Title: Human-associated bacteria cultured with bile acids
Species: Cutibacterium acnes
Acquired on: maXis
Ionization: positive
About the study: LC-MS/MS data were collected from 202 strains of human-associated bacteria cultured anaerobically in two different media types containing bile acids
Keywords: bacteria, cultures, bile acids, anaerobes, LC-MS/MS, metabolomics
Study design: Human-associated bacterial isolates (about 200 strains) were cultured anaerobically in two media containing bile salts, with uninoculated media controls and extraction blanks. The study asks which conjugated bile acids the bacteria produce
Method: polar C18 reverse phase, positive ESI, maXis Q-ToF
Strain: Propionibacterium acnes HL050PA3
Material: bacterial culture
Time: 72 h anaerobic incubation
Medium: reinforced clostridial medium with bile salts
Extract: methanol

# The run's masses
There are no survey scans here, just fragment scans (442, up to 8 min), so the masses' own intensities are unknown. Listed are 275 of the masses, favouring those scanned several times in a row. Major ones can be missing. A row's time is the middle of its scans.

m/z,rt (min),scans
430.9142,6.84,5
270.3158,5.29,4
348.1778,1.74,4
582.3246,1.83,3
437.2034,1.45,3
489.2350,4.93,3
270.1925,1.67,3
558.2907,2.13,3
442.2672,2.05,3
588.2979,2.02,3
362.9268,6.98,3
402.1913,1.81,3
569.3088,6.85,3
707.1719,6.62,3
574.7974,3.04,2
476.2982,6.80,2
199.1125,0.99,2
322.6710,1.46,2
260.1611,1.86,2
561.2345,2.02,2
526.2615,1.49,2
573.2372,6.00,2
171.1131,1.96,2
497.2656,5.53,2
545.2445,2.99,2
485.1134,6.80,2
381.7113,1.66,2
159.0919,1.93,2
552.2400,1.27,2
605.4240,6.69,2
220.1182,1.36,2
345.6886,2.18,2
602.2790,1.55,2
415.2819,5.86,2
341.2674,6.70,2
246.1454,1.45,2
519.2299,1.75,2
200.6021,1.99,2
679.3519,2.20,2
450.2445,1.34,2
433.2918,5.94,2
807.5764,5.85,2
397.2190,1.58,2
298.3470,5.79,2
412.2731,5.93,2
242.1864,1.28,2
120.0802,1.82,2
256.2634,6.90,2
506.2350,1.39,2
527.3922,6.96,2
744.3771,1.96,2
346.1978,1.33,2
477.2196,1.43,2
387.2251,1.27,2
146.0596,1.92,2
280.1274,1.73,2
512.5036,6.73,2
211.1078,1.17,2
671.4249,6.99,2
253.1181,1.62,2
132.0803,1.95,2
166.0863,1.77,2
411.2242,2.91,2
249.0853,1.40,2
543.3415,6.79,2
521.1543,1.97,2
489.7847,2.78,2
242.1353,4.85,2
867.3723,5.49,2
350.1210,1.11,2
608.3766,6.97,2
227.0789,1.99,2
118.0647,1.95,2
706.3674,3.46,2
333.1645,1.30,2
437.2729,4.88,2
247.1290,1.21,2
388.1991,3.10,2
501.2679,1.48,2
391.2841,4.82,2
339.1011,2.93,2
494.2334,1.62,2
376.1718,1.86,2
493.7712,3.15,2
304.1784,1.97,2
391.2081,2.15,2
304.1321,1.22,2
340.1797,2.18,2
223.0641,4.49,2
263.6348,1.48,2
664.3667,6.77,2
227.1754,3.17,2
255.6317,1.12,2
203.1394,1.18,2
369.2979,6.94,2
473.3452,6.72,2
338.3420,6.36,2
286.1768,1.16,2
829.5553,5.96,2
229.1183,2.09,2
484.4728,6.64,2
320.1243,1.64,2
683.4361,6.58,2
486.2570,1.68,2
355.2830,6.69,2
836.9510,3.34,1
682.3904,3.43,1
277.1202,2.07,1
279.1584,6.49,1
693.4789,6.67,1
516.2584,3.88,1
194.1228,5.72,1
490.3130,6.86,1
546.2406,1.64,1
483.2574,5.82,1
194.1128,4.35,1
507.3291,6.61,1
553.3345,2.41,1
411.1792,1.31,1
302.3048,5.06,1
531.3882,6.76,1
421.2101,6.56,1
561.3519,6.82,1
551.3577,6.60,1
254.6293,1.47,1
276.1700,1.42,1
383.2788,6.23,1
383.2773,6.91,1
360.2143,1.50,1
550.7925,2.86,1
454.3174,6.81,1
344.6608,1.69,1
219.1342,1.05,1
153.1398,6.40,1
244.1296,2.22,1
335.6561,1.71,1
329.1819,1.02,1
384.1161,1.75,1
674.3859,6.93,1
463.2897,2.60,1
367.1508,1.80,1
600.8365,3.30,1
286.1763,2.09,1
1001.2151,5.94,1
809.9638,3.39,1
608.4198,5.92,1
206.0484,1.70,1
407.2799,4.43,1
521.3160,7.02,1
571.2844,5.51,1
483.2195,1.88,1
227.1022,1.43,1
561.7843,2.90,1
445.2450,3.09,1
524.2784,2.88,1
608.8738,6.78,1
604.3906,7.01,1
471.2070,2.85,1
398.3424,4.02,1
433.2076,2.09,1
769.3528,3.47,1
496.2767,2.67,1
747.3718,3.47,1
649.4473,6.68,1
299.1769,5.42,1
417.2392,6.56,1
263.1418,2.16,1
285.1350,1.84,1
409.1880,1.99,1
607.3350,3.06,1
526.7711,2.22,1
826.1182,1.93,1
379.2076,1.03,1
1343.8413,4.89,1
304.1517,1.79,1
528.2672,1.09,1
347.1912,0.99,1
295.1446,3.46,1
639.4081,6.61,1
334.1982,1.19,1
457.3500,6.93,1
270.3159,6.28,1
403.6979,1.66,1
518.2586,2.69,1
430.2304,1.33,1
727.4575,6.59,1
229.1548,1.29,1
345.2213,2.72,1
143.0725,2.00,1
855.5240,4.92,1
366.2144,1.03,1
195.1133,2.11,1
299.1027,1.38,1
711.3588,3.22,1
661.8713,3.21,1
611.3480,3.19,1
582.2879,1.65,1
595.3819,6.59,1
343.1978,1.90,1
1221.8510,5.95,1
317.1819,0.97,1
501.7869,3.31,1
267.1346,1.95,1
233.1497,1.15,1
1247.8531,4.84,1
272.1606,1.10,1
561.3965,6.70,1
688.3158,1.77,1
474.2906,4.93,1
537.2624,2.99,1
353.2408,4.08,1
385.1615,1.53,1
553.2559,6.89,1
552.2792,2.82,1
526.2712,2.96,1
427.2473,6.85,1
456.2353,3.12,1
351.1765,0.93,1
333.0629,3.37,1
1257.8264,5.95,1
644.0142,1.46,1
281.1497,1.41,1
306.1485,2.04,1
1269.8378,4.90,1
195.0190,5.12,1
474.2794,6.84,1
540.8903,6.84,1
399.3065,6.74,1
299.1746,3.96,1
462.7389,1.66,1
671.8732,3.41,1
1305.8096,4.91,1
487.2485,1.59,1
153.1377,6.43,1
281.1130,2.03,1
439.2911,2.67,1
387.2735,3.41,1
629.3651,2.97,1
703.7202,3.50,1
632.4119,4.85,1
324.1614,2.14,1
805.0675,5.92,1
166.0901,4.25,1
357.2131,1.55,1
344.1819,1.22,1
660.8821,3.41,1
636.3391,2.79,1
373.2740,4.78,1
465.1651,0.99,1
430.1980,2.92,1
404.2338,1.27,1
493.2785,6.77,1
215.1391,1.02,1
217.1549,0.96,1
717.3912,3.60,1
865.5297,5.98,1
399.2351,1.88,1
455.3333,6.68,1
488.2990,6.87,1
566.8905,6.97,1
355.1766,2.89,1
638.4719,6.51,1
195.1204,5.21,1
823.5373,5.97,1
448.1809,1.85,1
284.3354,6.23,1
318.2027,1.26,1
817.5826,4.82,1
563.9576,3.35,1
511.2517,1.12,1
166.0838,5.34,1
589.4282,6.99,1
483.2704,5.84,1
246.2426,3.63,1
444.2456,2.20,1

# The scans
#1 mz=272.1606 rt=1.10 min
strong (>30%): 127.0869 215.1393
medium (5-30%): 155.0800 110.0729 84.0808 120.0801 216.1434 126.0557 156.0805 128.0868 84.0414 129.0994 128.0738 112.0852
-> [M+H]+ of C12H21N3O4; a weak lead is Gly-Pro-Val, CC(C)C(NC(=O)C1CCCN1C(=O)CN)C(=O)O or something close to it. (p = 0.63).
Peak assignments:
  84.0808 = C5H10N+ (loss of C7H12N2O4)
  120.0801 = C8H10N+ (loss of C4H12N2O4)
  126.0557 = C6H8NO2+ (loss of C6H14N2O2)
  127.0869 = C6H11N2O+ (loss of C6H11NO3)
  215.1393 = C10H19N2O3+ (loss of C2H3NO)

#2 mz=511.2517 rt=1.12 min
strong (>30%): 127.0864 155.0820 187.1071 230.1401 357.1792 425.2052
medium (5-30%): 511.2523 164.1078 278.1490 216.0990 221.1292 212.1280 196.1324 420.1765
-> [M+H]+ of C22H34N6O8; a weak lead is CC(NC(=O)C1CCCN1C(=O)CNC(=O)C1CC(O)CN1C(=O)C1CCCN1C(=O)CN)C(=O)O or something close to it. (p = 0.67).
Peak assignments:
  127.0864 = C6H11N2O+
  155.0820 = C7H11N2O2+
  164.1078 = C10H14NO+
  187.1071 = C8H15N2O3+
  196.1324 = C11H18NO2+
  212.1280 = C11H18NO3+
  221.1292 = C12H17N2O2+
  230.1401 = C12H16N5+
  278.1490 = C14H20N3O3+
  420.1765 = C20H26N3O7+ (loss of C2H9N3O)
  511.2523 = precursor

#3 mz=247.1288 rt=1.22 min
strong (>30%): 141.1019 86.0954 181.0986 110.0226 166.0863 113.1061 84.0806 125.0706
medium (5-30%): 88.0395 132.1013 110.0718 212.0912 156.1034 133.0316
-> [M+H]+ of C10H18N2O5; a weak lead is aspartylleucine, CC(C)CC(NC(=O)C(N)CC(=O)O)C(=O)O or something close to it.

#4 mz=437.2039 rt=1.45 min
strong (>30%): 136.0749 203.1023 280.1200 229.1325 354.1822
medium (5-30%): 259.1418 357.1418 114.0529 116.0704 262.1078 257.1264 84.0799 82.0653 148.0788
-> Likely formula C20H28N4O7 ([M+H]+, ion C20H29N4O7+). (p = 0.94).
Peak assignments:
  82.0653 = C5H8N+
  84.0799 = C5H10N+
  116.0704 = C5H10NO2+
  136.0749 = C8H10NO+
  203.1023 = C8H15N2O4+
  229.1325 = C14H17N2O+
  257.1264 = C12H19NO5+•
  262.1078 = C14H16NO4+ (loss of C6H13N3O3)
  280.1200 = C17H16N2O2+•
  357.1418 = C14H21N4O7+ (loss of C6H8)

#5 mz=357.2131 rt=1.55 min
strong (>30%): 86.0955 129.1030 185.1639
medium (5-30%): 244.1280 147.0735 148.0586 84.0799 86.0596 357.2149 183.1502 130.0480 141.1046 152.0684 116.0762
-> [M+H]+ of C16H28N4O5; a weak lead is Ile-Pro-Gln, CCC(C)C(N)C(=O)N1CCCC1C(=O)NC(CCC(N)=O)C(=O)O or something close to it. This scan alone may not settle the call. (p = 0.52).
Candidates for C16H28N4O5 [M+H]+, with the chance of each:
  35% Ile-Pro-Gln, CCC(C)C(N)C(=O)N1CCCC1C(=O)NC(CCC(N)=O)C(=O)O
  18% Leu-Pro-Gln, CC(C)CC(N)C(=O)N1CCCC1C(=O)NC(CCC(N)=O)C(=O)O
  47% not listed
Peak assignments:
  84.0799 = C5H10N+
  86.0596 = C4H8NO+
  86.0955 = C5H12N+
  129.1030 = C6H13N2O+
  183.1502 = C10H19N2O+ (loss of C6H10N2O4)
  185.1639 = C10H21N2O+ (loss of C6H8N2O4)
  244.1280 = C10H18N3O4+ (loss of C6H11NO)
  357.2149 = precursor

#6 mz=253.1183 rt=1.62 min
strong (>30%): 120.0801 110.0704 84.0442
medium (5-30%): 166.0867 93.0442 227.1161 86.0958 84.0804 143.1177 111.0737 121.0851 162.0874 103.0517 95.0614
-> [M+H]+ of C12H16N2O4; probably Ser-phe, NC(CO)C(=O)NC(Cc1ccccc1)C(=O)O or a near isomer. (p = 0.71).
Candidates for C12H16N2O4 [M+H]+, with the chance of each:
  28% Ser-phe, NC(CO)C(=O)NC(Cc1ccccc1)C(=O)O
  5% H-Phe-Ser-OH, NC(Cc1ccccc1)C(=O)NC(CO)C(=O)O
  67% not listed
Peak assignments:
  84.0442 = C4H6NO+ (loss of C8H11NO3)
  84.0804 = C5H10N+ (loss of C7H7NO4)
  86.0958 = C5H12N+ (loss of C7H5NO4)
  93.0442 = C5H5N2+ (loss of C7H12O4)
  120.0801 = C8H10N+ (loss of C4H7NO4)
  166.0867 = C9H12NO2+ (loss of C3H5NO2)
  227.1161 = C11H17NO4+•

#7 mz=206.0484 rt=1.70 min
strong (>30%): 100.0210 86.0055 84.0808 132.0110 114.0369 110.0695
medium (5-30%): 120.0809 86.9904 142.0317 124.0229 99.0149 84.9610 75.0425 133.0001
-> [M+H]+ of C7H11NO4S; best candidate, uncertain: Telmesteine, CCOC(=O)N1CSCC1C(=O)O. (p = 0.56).
Candidates for C7H11NO4S [M+H]+, with the chance of each:
  56% Telmesteine, CCOC(=O)N1CSCC1C(=O)O
  5% dimethyl 1,3-thiazolidine-2,4-dicarboxylate, COC(=O)C1CSC(C(=O)OC)N1
  4% 1,4-thiazepane-3,5-dicarboxylic acid, O=C(O)C1CCSCC(C(=O)O)N1
  35% not listed
Peak assignments:
  84.0808 = C5H10N+ (loss of C2H2O4S)
  86.0055 = C3H4NS+ (loss of C4H8O4)
  86.9904 = C3H3OS+ (loss of C4H9NO3)
  100.0210 = C4H6NS+ (loss of C3H6O4)
  114.0369 = C5H8NS+ (loss of C2H4O4)
  132.0110 = C4H6NO2S+ (loss of C3H6O2)
  142.0317 = C6H8NOS+ (loss of CH2O2 + H2O)

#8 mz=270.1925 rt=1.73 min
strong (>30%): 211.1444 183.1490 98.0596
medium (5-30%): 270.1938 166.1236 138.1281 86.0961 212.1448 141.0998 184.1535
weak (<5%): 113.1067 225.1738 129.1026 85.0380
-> Likely formula C12H23N5O2 ([M+H]+, ion C12H24N5O2+). (p = 0.97).
Candidates for C12H23N5O2 [M+H]+, with the chance of each:
  44% cyclo(L-Leu-Arg), CC(C)CC1NC(=O)C(CCCNC(=N)N)NC1=O
  7% CCC(C)C1NC(=O)C(CCCNC(=N)N)NC1=O (in silico)
  49% not listed
Peak assignments:
  86.0961 = C5H12N+ (loss of C7H12N4O2)
  98.0596 = C5H8NO+ (loss of C7H16N4O)
  113.1067 = C6H13N2+ (loss of C6H11N3O2)
  138.1281 = C9H16N+ (loss of C3H8N4O2)
  166.1236 = C10H16NO+ (loss of C2H8N4O)
  183.1490 = C10H19N2O+ (loss of C2H5N3O)
  211.1444 = C11H19N2O2+ (loss of CH5N3)
  270.1938 = precursor

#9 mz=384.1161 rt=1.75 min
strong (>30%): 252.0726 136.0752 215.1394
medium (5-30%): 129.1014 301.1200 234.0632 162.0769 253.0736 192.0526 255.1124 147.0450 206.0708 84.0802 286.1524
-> [M+H]+ of C14H17N5O8, probably S-N6-succinyladenosine, O=C(O)CC(Nc1ncnc2c1ncn2C1OC(CO)C(O)C1O)C(=O)O. (p = 0.78).
Candidates for C14H17N5O8 [M+H]+, with the chance of each:
  78% S-N6-succinyladenosine, O=C(O)CC(Nc1ncnc2c1ncn2C1OC(CO)C(O)C1O)C(=O)O
  22% not listed
Peak assignments:
  84.0802 = C5H10N+
  129.1014 = C6H13N2O+
  136.0752 = C8H10NO+
  206.0708 = C13H8N3+
  252.0726 = C9H10N5O4+ (*n1cnc2c(NC(CC(=O)O)C(=O)O)ncnc21)
  255.1124 = C13H13N5O+•

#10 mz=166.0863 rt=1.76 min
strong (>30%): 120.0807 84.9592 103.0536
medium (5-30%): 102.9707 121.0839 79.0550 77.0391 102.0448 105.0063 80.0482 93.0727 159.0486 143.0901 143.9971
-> [M+H]+ of C9H11NO2, probably Phenylalanine, NC(Cc1ccccc1)C(=O)O. This scan alone may not settle the call. (p = 0.85).
Candidates for C9H11NO2 [M+H]+, with the chance of each:
  85% Phenylalanine, NC(Cc1ccccc1)C(=O)O
  15% not listed
Peak assignments:
  77.0391 = C6H5+ phenyl
  79.0550 = C6H7+ (*c1ccccc1)
  103.0536 = C8H7+ (loss of CH5NO2)
  120.0807 = C8H10N+ phenylalanine immonium

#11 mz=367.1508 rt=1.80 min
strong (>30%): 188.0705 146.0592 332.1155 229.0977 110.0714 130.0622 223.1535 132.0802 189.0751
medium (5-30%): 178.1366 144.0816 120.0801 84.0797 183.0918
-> [M+H]+ of C17H22N2O7; best candidate, uncertain: 1-beta-D-Glucopyranosyl-L-tryptophan, NC(Cc1cn(C2OC(CO)C(O)C(O)C2O)c2ccccc12)C(=O)O. (p = 0.51).
Candidates for C17H22N2O7 [M+H]+, with the chance of each:
  51% 1-beta-D-Glucopyranosyl-L-tryptophan, NC(Cc1cn(C2OC(CO)C(O)C(O)C2O)c2ccccc12)C(=O)O
  49% not listed
Peak assignments:
  120.0801 = C8H10N+
  132.0802 = C9H10N+
  144.0816 = C10H10N+
  146.0592 = C9H8NO+
  183.0918 = C12H11N2+ (loss of C5H12O7)
  188.0705 = C11H10NO2+ (loss of C6H13NO5)
  229.0977 = C13H13N2O2+ (loss of C4H10O5)

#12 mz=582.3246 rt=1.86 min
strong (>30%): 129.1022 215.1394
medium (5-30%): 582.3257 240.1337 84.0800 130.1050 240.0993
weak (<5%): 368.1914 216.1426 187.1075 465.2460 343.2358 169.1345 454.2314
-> Likely formula C26H43N7O8 ([M+H]+, ion C26H44N7O8+). (p = 0.96).
Peak assignments:
  84.0800 = C5H10N+
  129.1022 = C6H13N2O+
  187.1075 = C8H15N2O3+
  215.1394 = C10H19N2O3+
  240.0993 = C11H10N7+
  240.1337 = C11H18N3O3+
  368.1914 = C16H26N5O5+
  582.3257 = precursor

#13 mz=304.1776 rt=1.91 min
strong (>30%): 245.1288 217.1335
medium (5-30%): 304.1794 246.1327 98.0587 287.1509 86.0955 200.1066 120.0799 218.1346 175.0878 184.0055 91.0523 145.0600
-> [M+H]+ of C15H21N5O2; probably N=C(N)NCCCC1NC(=O)C(Cc2ccccc2)NC1=O or a near isomer. (p = 0.74).
Peak assignments:
  86.0955 = C5H12N+
  120.0799 = C8H10N+ (loss of C7H12N4O2)
  200.1066 = C13H14NO+ (loss of C2H8N4O)
  217.1335 = C13H17N2O+ (loss of C2H5N3O)
  245.1288 = C14H17N2O2+ (loss of CH5N3)
  287.1509 = C15H19N4O2+ (loss of NH3)
  304.1794 = precursor

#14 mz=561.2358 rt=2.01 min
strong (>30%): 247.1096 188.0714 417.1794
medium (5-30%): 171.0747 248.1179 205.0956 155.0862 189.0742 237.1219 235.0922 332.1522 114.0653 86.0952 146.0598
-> [M+NH4]+ of C23H34N3O10P; a weak lead is phosphoramidon, CC(C)CC(NP(=O)(O)OC1OC(C)C(O)C(O)C1O)C(=O)NC(Cc1c[nH]c2ccccc12)C(=O)O or something close to it. This scan alone may not settle the call. (p = 0.62).
Candidates for C23H34N3O10P [M+NH4]+, with the chance of each:
  35% phosphoramidon, CC(C)CC(NP(=O)(O)OC1OC(C)C(O)C(O)C1O)C(=O)NC(Cc1c[nH]c2ccccc12)C(=O)O
  65% not listed
Peak assignments:
  114.0653 = C4H8N3O+
  146.0598 = C9H8NO+
  155.0862 = C12H11+
  188.0714 = C11H10NO2+
  235.0922 = C8H15N2O6+
  237.1219 = C12H17N2O3+
  248.1179 = C16H14N3+
  417.1794 = C18H30N2O7P+ (loss of C5H8N2O3)

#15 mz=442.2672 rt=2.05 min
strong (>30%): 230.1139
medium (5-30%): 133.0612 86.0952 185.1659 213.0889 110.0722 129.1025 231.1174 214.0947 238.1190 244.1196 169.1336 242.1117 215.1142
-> Likely formula C20H35N5O6 ([M+H]+, ion C20H36N5O6+). (p = 0.92).
Candidates for C20H35N5O6 [M+H]+, with the chance of each:
  9% CC(C)CC(N)C(=O)NC(C(=O)N1CCCC1C(=O)NC(CC(N)=O)C(=O)O)C(C)C (in silico)
  6% CCC(C)C(N)C(=O)NC(C(=O)N1CCCC1C(=O)NC(CC(N)=O)C(=O)O)C(C)C (in silico)
  85% not listed
Peak assignments:
  110.0722 = C5H8N3+
  129.1025 = C6H13N2O+
  133.0612 = C4H9N2O3+
  169.1336 = C9H17N2O+
  213.0889 = C12H11N3O+•
  215.1142 = C8H15N4O3+
  230.1139 = C9H16N3O4+
  238.1190 = C11H16N3O3+

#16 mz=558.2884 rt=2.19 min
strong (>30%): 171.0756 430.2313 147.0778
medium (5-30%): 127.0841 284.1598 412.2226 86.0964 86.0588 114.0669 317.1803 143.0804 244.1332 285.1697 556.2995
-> Likely formula C23H39N7O9 ([M+H]+, ion C23H40N7O9+). This scan alone may not settle the call. (p = 0.91).
Peak assignments:
  86.0964 = C5H12N+
  114.0669 = C4H8N3O+
  171.0756 = C7H11N2O3+
  244.1332 = C15H18NO2+
  284.1598 = C13H22N3O4+

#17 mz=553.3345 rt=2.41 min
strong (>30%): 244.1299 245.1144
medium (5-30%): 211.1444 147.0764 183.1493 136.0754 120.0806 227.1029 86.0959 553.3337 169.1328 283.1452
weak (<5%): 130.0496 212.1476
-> [M+H]+ of C26H44N6O7; a weak lead is CC(C)CC(N)C(=O)N1CCCC1C(=O)NC(C(=O)N1CCCC1C(=O)NC(CCC(N)=O)C(=O)O)C(C)C or something close to it. (p = 0.58).
Peak assignments:
  86.0959 = C5H12N+
  120.0806 = C8H10N+
  130.0496 = C5H8NO3+
  136.0754 = C8H10NO+
  147.0764 = C5H11N2O3+
  169.1328 = C9H17N2O+
  183.1493 = C10H19N2O+
  211.1444 = C11H19N2O2+
  244.1299 = C10H18N3O4+
  283.1452 = C17H19N2O2+
  553.3337 = precursor

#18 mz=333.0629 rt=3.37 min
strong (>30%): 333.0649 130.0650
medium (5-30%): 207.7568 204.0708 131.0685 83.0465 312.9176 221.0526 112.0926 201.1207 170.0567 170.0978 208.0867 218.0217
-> [M+Na]+ of C12H14N4O4S; best candidate, uncertain: Sulfadimethoxine, COc1cc(NS(=O)(=O)c2ccc(N)cc2)nc(OC)n1. (p = 0.52). Class: Benzene and substituted derivatives. Another ion of the same compound would help confirm this.
Peak assignments:
  83.0465 = C3H8NaO+
  130.0650 = C9H8N+
  204.0708 = C11H12N2S+•
  221.0526 = C8H10N2NaO4+ (loss of C4H4N2S)
  333.0649 = precursor

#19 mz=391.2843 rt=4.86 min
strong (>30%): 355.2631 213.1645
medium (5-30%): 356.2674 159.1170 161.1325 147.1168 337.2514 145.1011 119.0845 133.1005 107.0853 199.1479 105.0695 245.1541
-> [M+H-H2O]+ of cholic acid (C24H40O5); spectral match. CC(CCC(=O)O)C1CCC2C3C(O)CC4CC(O)CCC4(C)C3CC(O)C12C Ambiguous: CC(CCC(=O)O)C1CCC2(O)C3C(O)CC4CC(O)CCC4(C)C3CCC12C fits too.
Peak assignments:
  105.0695 = C8H9+
  107.0853 = C8H11+
  133.1005 = C10H13+
  145.1011 = C11H13+
  147.1168 = C11H15+
  159.1170 = C12H15+
  161.1325 = C12H17+
  199.1479 = C15H19+ (loss of C9H20O4)
  213.1645 = C16H21+ (loss of C8H18O4)
  245.1541 = C16H21O2+ (loss of C8H18O2)
  337.2514 = C24H33O+ (loss of 3 H2O)
  355.2631 = C24H35O2+ (loss of 2 H2O)

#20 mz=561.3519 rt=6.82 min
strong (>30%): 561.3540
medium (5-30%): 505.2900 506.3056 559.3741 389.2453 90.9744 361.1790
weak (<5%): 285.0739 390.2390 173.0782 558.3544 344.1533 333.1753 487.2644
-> [M+Na]+ of C29H50N2O7; a weak lead is CCCCCCCCCCCCCCCC(=O)NC(CCC(=O)ON1C(=O)CCC1=O)C(=O)OC(C)(C)C or something close to it. This scan alone may not settle the call. (p = 0.64).
Peak assignments:
  173.0782 = C6H14NaO4+
  487.2644 = C26H40NaO7+ (loss of C3H10N2)
  505.2900 = C25H42N2NaO7+ (loss of C4H8)
  561.3540 = precursor

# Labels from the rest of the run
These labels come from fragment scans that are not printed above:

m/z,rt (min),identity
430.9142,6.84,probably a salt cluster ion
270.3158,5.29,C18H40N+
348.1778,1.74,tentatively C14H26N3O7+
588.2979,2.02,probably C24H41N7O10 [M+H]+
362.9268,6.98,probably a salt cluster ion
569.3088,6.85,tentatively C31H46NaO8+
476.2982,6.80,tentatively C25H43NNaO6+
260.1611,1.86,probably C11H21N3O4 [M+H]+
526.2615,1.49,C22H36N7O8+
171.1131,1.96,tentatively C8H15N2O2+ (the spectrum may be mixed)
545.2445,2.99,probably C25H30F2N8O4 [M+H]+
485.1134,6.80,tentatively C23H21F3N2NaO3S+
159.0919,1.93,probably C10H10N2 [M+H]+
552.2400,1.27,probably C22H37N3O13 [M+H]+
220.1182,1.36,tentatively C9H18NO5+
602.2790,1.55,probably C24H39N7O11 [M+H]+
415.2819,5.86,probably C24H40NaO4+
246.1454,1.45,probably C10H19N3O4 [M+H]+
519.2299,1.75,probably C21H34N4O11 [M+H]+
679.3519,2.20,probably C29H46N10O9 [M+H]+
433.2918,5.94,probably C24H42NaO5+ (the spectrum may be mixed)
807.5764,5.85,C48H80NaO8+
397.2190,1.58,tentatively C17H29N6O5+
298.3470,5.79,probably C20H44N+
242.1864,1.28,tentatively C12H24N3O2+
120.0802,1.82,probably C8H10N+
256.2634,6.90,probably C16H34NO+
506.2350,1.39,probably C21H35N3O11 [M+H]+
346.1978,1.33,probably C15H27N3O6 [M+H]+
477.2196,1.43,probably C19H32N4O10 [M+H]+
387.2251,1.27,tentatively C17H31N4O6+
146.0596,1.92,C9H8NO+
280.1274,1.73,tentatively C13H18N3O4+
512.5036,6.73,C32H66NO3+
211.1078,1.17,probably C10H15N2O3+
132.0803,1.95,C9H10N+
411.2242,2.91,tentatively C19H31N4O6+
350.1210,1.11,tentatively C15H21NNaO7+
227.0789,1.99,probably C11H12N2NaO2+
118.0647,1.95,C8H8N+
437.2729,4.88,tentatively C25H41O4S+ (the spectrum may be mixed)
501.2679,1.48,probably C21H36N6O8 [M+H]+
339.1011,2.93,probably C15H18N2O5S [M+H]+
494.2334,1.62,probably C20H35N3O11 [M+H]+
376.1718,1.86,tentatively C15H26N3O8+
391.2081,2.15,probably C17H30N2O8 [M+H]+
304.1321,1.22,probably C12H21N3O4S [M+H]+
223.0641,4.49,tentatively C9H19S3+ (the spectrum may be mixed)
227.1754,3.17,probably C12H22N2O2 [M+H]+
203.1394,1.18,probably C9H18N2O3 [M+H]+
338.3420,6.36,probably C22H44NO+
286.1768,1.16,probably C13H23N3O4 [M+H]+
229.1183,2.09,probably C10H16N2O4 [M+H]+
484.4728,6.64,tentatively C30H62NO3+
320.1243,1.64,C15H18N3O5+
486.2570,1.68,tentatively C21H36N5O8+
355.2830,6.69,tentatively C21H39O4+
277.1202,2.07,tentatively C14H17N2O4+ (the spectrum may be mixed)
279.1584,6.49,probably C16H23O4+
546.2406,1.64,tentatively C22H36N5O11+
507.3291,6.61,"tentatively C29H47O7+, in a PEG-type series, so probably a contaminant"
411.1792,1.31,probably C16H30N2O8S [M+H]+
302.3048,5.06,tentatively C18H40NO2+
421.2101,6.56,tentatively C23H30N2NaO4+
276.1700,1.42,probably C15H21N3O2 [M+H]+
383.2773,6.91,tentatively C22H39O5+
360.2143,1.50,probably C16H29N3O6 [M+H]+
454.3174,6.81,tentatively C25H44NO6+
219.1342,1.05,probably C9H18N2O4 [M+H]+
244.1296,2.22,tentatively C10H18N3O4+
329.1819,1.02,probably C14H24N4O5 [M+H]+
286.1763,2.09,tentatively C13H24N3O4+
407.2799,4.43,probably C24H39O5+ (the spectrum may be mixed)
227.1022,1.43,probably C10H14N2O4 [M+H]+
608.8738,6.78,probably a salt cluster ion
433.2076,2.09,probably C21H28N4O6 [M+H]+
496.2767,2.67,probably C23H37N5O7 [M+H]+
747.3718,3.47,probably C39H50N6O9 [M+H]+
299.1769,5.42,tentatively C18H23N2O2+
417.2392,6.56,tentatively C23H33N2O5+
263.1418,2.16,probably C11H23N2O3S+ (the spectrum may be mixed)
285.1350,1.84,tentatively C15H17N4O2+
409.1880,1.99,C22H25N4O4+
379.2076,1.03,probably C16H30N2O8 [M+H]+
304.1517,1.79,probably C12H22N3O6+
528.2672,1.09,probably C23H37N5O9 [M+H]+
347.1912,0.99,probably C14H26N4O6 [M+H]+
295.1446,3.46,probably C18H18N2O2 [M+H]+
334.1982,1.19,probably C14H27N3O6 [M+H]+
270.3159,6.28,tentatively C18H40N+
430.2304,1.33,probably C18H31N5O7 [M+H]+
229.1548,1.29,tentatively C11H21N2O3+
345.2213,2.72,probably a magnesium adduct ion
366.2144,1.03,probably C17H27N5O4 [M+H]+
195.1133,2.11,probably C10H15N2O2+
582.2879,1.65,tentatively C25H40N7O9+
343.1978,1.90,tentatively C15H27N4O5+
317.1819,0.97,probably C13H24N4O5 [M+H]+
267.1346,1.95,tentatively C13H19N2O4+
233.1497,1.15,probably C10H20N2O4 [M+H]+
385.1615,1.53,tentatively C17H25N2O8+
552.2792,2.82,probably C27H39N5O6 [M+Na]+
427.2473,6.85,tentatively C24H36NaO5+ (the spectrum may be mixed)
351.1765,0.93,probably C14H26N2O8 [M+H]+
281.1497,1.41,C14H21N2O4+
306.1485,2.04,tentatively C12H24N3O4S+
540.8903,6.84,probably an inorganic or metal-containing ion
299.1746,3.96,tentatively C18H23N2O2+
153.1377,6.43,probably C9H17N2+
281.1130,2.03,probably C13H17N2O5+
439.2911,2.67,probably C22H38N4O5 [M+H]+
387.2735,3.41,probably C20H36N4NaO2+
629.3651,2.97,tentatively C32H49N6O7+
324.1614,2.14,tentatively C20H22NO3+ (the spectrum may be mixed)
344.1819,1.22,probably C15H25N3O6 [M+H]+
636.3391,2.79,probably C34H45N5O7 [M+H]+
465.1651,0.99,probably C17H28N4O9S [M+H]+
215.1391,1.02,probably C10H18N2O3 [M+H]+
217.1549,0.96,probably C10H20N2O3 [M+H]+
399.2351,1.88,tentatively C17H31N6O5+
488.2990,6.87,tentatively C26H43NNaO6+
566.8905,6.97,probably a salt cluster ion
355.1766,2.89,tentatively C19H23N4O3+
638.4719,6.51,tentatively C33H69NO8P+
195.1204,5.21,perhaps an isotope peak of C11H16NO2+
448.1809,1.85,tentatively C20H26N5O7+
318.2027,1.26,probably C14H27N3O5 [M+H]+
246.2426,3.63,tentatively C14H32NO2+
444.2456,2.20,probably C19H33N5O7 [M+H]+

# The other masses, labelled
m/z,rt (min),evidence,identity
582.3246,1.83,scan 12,probably C26H43N7O8 [M+H]+
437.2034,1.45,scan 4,probably C20H28N4O7 [M+H]+
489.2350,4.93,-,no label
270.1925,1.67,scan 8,probably C12H23N5O2 [M+H]+
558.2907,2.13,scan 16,probably C23H39N7O9 [M+H]+
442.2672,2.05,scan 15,probably C20H35N5O6 [M+H]+
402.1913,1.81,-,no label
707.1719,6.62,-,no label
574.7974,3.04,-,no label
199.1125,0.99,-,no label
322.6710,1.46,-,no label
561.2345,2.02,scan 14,"tentatively phosphoramidon or an isomer, C23H34N3O10P [M+NH4]+"
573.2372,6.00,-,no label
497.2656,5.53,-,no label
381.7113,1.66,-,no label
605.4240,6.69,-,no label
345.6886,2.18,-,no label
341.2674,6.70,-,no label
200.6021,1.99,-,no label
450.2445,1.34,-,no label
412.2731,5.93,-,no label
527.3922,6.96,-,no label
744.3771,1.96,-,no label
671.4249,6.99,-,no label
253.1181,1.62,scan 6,"likely Ser-phe or an isomer, C12H16N2O4 [M+H]+"
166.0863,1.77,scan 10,"likely Phenylalanine, C9H11NO2 [M+H]+"
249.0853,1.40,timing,probably [M+Na]+ of the molecule that gives 227.1022 (C10H14N2O4)
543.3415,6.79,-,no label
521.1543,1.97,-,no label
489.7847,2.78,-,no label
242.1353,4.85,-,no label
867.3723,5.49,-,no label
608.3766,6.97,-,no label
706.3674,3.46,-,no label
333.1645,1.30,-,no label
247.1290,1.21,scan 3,"tentatively aspartylleucine or an isomer, C10H18N2O5 [M+H]+"
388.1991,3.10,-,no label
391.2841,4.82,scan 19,"putatively cholic acid or an isomer, C24H40O5 [M+H-H2O]+"
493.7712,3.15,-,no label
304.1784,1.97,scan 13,"likely N=C(N)NCCCC1NC(=O)C(Cc2ccccc2)NC1=O or an isomer, C15H21N5O2 [M+H]+"
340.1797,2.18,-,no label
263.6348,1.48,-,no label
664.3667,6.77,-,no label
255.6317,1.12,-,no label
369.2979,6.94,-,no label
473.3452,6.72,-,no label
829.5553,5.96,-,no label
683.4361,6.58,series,"probably an ethoxylated polymer, in a series 44.026 Da apart in neutral mass"
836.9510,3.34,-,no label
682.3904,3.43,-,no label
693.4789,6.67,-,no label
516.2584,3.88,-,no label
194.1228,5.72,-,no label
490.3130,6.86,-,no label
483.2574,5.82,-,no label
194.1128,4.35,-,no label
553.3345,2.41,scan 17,"tentatively CC(C)CC(N)C(=O)N1CCCC1C(=O)NC(C(=O)N1CCCC1C(=O)NC(CCC(N)=O)C(=O)O)C(C)C or an isomer, C26H44N6O7 [M+H]+"
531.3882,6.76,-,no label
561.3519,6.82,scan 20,"tentatively CCCCCCCCCCCCCCCC(=O)NC(CCC(=O)ON1C(=O)CCC1=O)C(=O)OC(C)(C)C or an isomer, C29H50N2O7 [M+Na]+"
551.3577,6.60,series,"probably an ethoxylated polymer, in a series 44.026 Da apart in neutral mass"
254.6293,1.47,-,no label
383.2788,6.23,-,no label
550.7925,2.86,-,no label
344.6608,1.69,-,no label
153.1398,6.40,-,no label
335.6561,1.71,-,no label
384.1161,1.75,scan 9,"likely S-N6-succinyladenosine, C14H17N5O8 [M+H]+"
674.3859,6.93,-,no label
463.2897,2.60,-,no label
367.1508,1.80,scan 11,"tentatively 1-beta-D-Glucopyranosyl-L-tryptophan, C17H22N2O7 [M+H]+"
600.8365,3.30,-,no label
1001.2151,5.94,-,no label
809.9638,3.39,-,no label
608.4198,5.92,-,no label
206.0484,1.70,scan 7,"tentatively Telmesteine, C7H11NO4S [M+H]+"
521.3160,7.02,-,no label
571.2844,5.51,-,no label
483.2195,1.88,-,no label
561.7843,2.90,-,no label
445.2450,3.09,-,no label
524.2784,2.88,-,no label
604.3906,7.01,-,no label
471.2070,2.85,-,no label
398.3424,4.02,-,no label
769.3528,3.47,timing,probably [M+Na]+ of the molecule that gives 747.3718 (C39H50N6O9)
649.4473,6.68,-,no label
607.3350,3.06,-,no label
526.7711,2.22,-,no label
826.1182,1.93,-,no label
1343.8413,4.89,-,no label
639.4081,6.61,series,"probably an ethoxylated polymer, in a series 44.026 Da apart in neutral mass"
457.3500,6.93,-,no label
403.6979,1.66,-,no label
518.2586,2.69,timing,probably [M+Na]+ of the molecule that gives 496.2767 (C23H37N5O7)
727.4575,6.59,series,"probably an ethoxylated polymer, in a series 44.026 Da apart in neutral mass"
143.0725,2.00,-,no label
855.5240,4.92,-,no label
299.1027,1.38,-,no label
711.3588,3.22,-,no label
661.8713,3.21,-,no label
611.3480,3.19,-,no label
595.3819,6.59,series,"probably an ethoxylated polymer, in a series 44.026 Da apart in neutral mass"
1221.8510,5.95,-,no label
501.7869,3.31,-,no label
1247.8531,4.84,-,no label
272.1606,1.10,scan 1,"tentatively Gly-Pro-Val or an isomer, C12H21N3O4 [M+H]+"
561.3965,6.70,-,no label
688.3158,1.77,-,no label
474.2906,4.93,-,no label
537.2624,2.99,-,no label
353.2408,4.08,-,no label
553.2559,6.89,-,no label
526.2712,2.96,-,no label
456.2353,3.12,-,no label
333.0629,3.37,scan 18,"tentatively Sulfadimethoxine, C12H14N4O4S [M+Na]+, often an added standard"
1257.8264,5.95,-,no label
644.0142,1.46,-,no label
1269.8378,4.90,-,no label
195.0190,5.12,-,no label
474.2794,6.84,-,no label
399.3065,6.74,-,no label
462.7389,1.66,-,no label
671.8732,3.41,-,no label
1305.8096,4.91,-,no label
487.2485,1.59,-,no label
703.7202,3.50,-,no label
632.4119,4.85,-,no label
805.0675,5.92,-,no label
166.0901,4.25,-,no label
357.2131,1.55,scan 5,"tentatively Ile-Pro-Gln or an isomer, C16H28N4O5 [M+H]+"
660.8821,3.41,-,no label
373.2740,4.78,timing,probably [M+H-2H2O]+ of the molecule that gives 391.2841 (putatively cholic acid or an isomer)
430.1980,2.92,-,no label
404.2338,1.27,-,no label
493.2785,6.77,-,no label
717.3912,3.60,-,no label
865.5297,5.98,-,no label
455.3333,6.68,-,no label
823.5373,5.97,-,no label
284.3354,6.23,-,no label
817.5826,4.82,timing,probably [2M+H]+ of the molecule that gives 391.2841 (putatively cholic acid or an isomer)
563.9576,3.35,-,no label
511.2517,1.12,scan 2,"tentatively CC(NC(=O)C1CCCN1C(=O)CNC(=O)C1CC(O)CN1C(=O)C1CCCN1C(=O)CN)C(=O)O or an isomer, C22H34N6O8 [M+H]+"
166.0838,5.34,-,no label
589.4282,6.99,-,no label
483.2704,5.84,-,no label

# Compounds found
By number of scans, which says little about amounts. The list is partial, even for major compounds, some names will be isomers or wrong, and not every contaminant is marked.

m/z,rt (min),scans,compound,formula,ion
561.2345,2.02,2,tentatively phosphoramidon or an isomer,C23H34N3O10P,[M+NH4]+
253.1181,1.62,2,likely Ser-phe or an isomer,C12H16N2O4,[M+H]+
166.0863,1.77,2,likely Phenylalanine,C9H11NO2,[M+H]+
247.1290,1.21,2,tentatively aspartylleucine or an isomer,C10H18N2O5,[M+H]+
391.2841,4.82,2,putatively cholic acid or an isomer,C24H40O5,[M+H-H2O]+
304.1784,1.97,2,likely N=C(N)NCCCC1NC(=O)C(Cc2ccccc2)NC1=O or an isomer,C15H21N5O2,[M+H]+
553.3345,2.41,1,tentatively CC(C)CC(N)C(=O)N1CCCC1C(=O)NC(C(=O)N1CCCC1C(=O)NC(CCC(N)=O)C(=O)O)C(C)C or an isomer,C26H44N6O7,[M+H]+
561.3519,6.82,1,tentatively CCCCCCCCCCCCCCCC(=O)NC(CCC(=O)ON1C(=O)CCC1=O)C(=O)OC(C)(C)C or an isomer,C29H50N2O7,[M+Na]+
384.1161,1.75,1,likely S-N6-succinyladenosine,C14H17N5O8,[M+H]+
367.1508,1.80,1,tentatively 1-beta-D-Glucopyranosyl-L-tryptophan,C17H22N2O7,[M+H]+
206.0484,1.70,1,tentatively Telmesteine,C7H11NO4S,[M+H]+
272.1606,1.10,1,tentatively Gly-Pro-Val or an isomer,C12H21N3O4,[M+H]+
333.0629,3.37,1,"tentatively Sulfadimethoxine, often an added standard",C12H14N4O4S,[M+Na]+
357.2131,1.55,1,tentatively Ile-Pro-Gln or an isomer,C16H28N4O5,[M+H]+
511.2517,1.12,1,tentatively CC(NC(=O)C1CCCN1C(=O)CNC(=O)C1CC(O)CN1C(=O)C1CCCN1C(=O)CN)C(=O)O or an isomer,C22H34N6O8,[M+H]+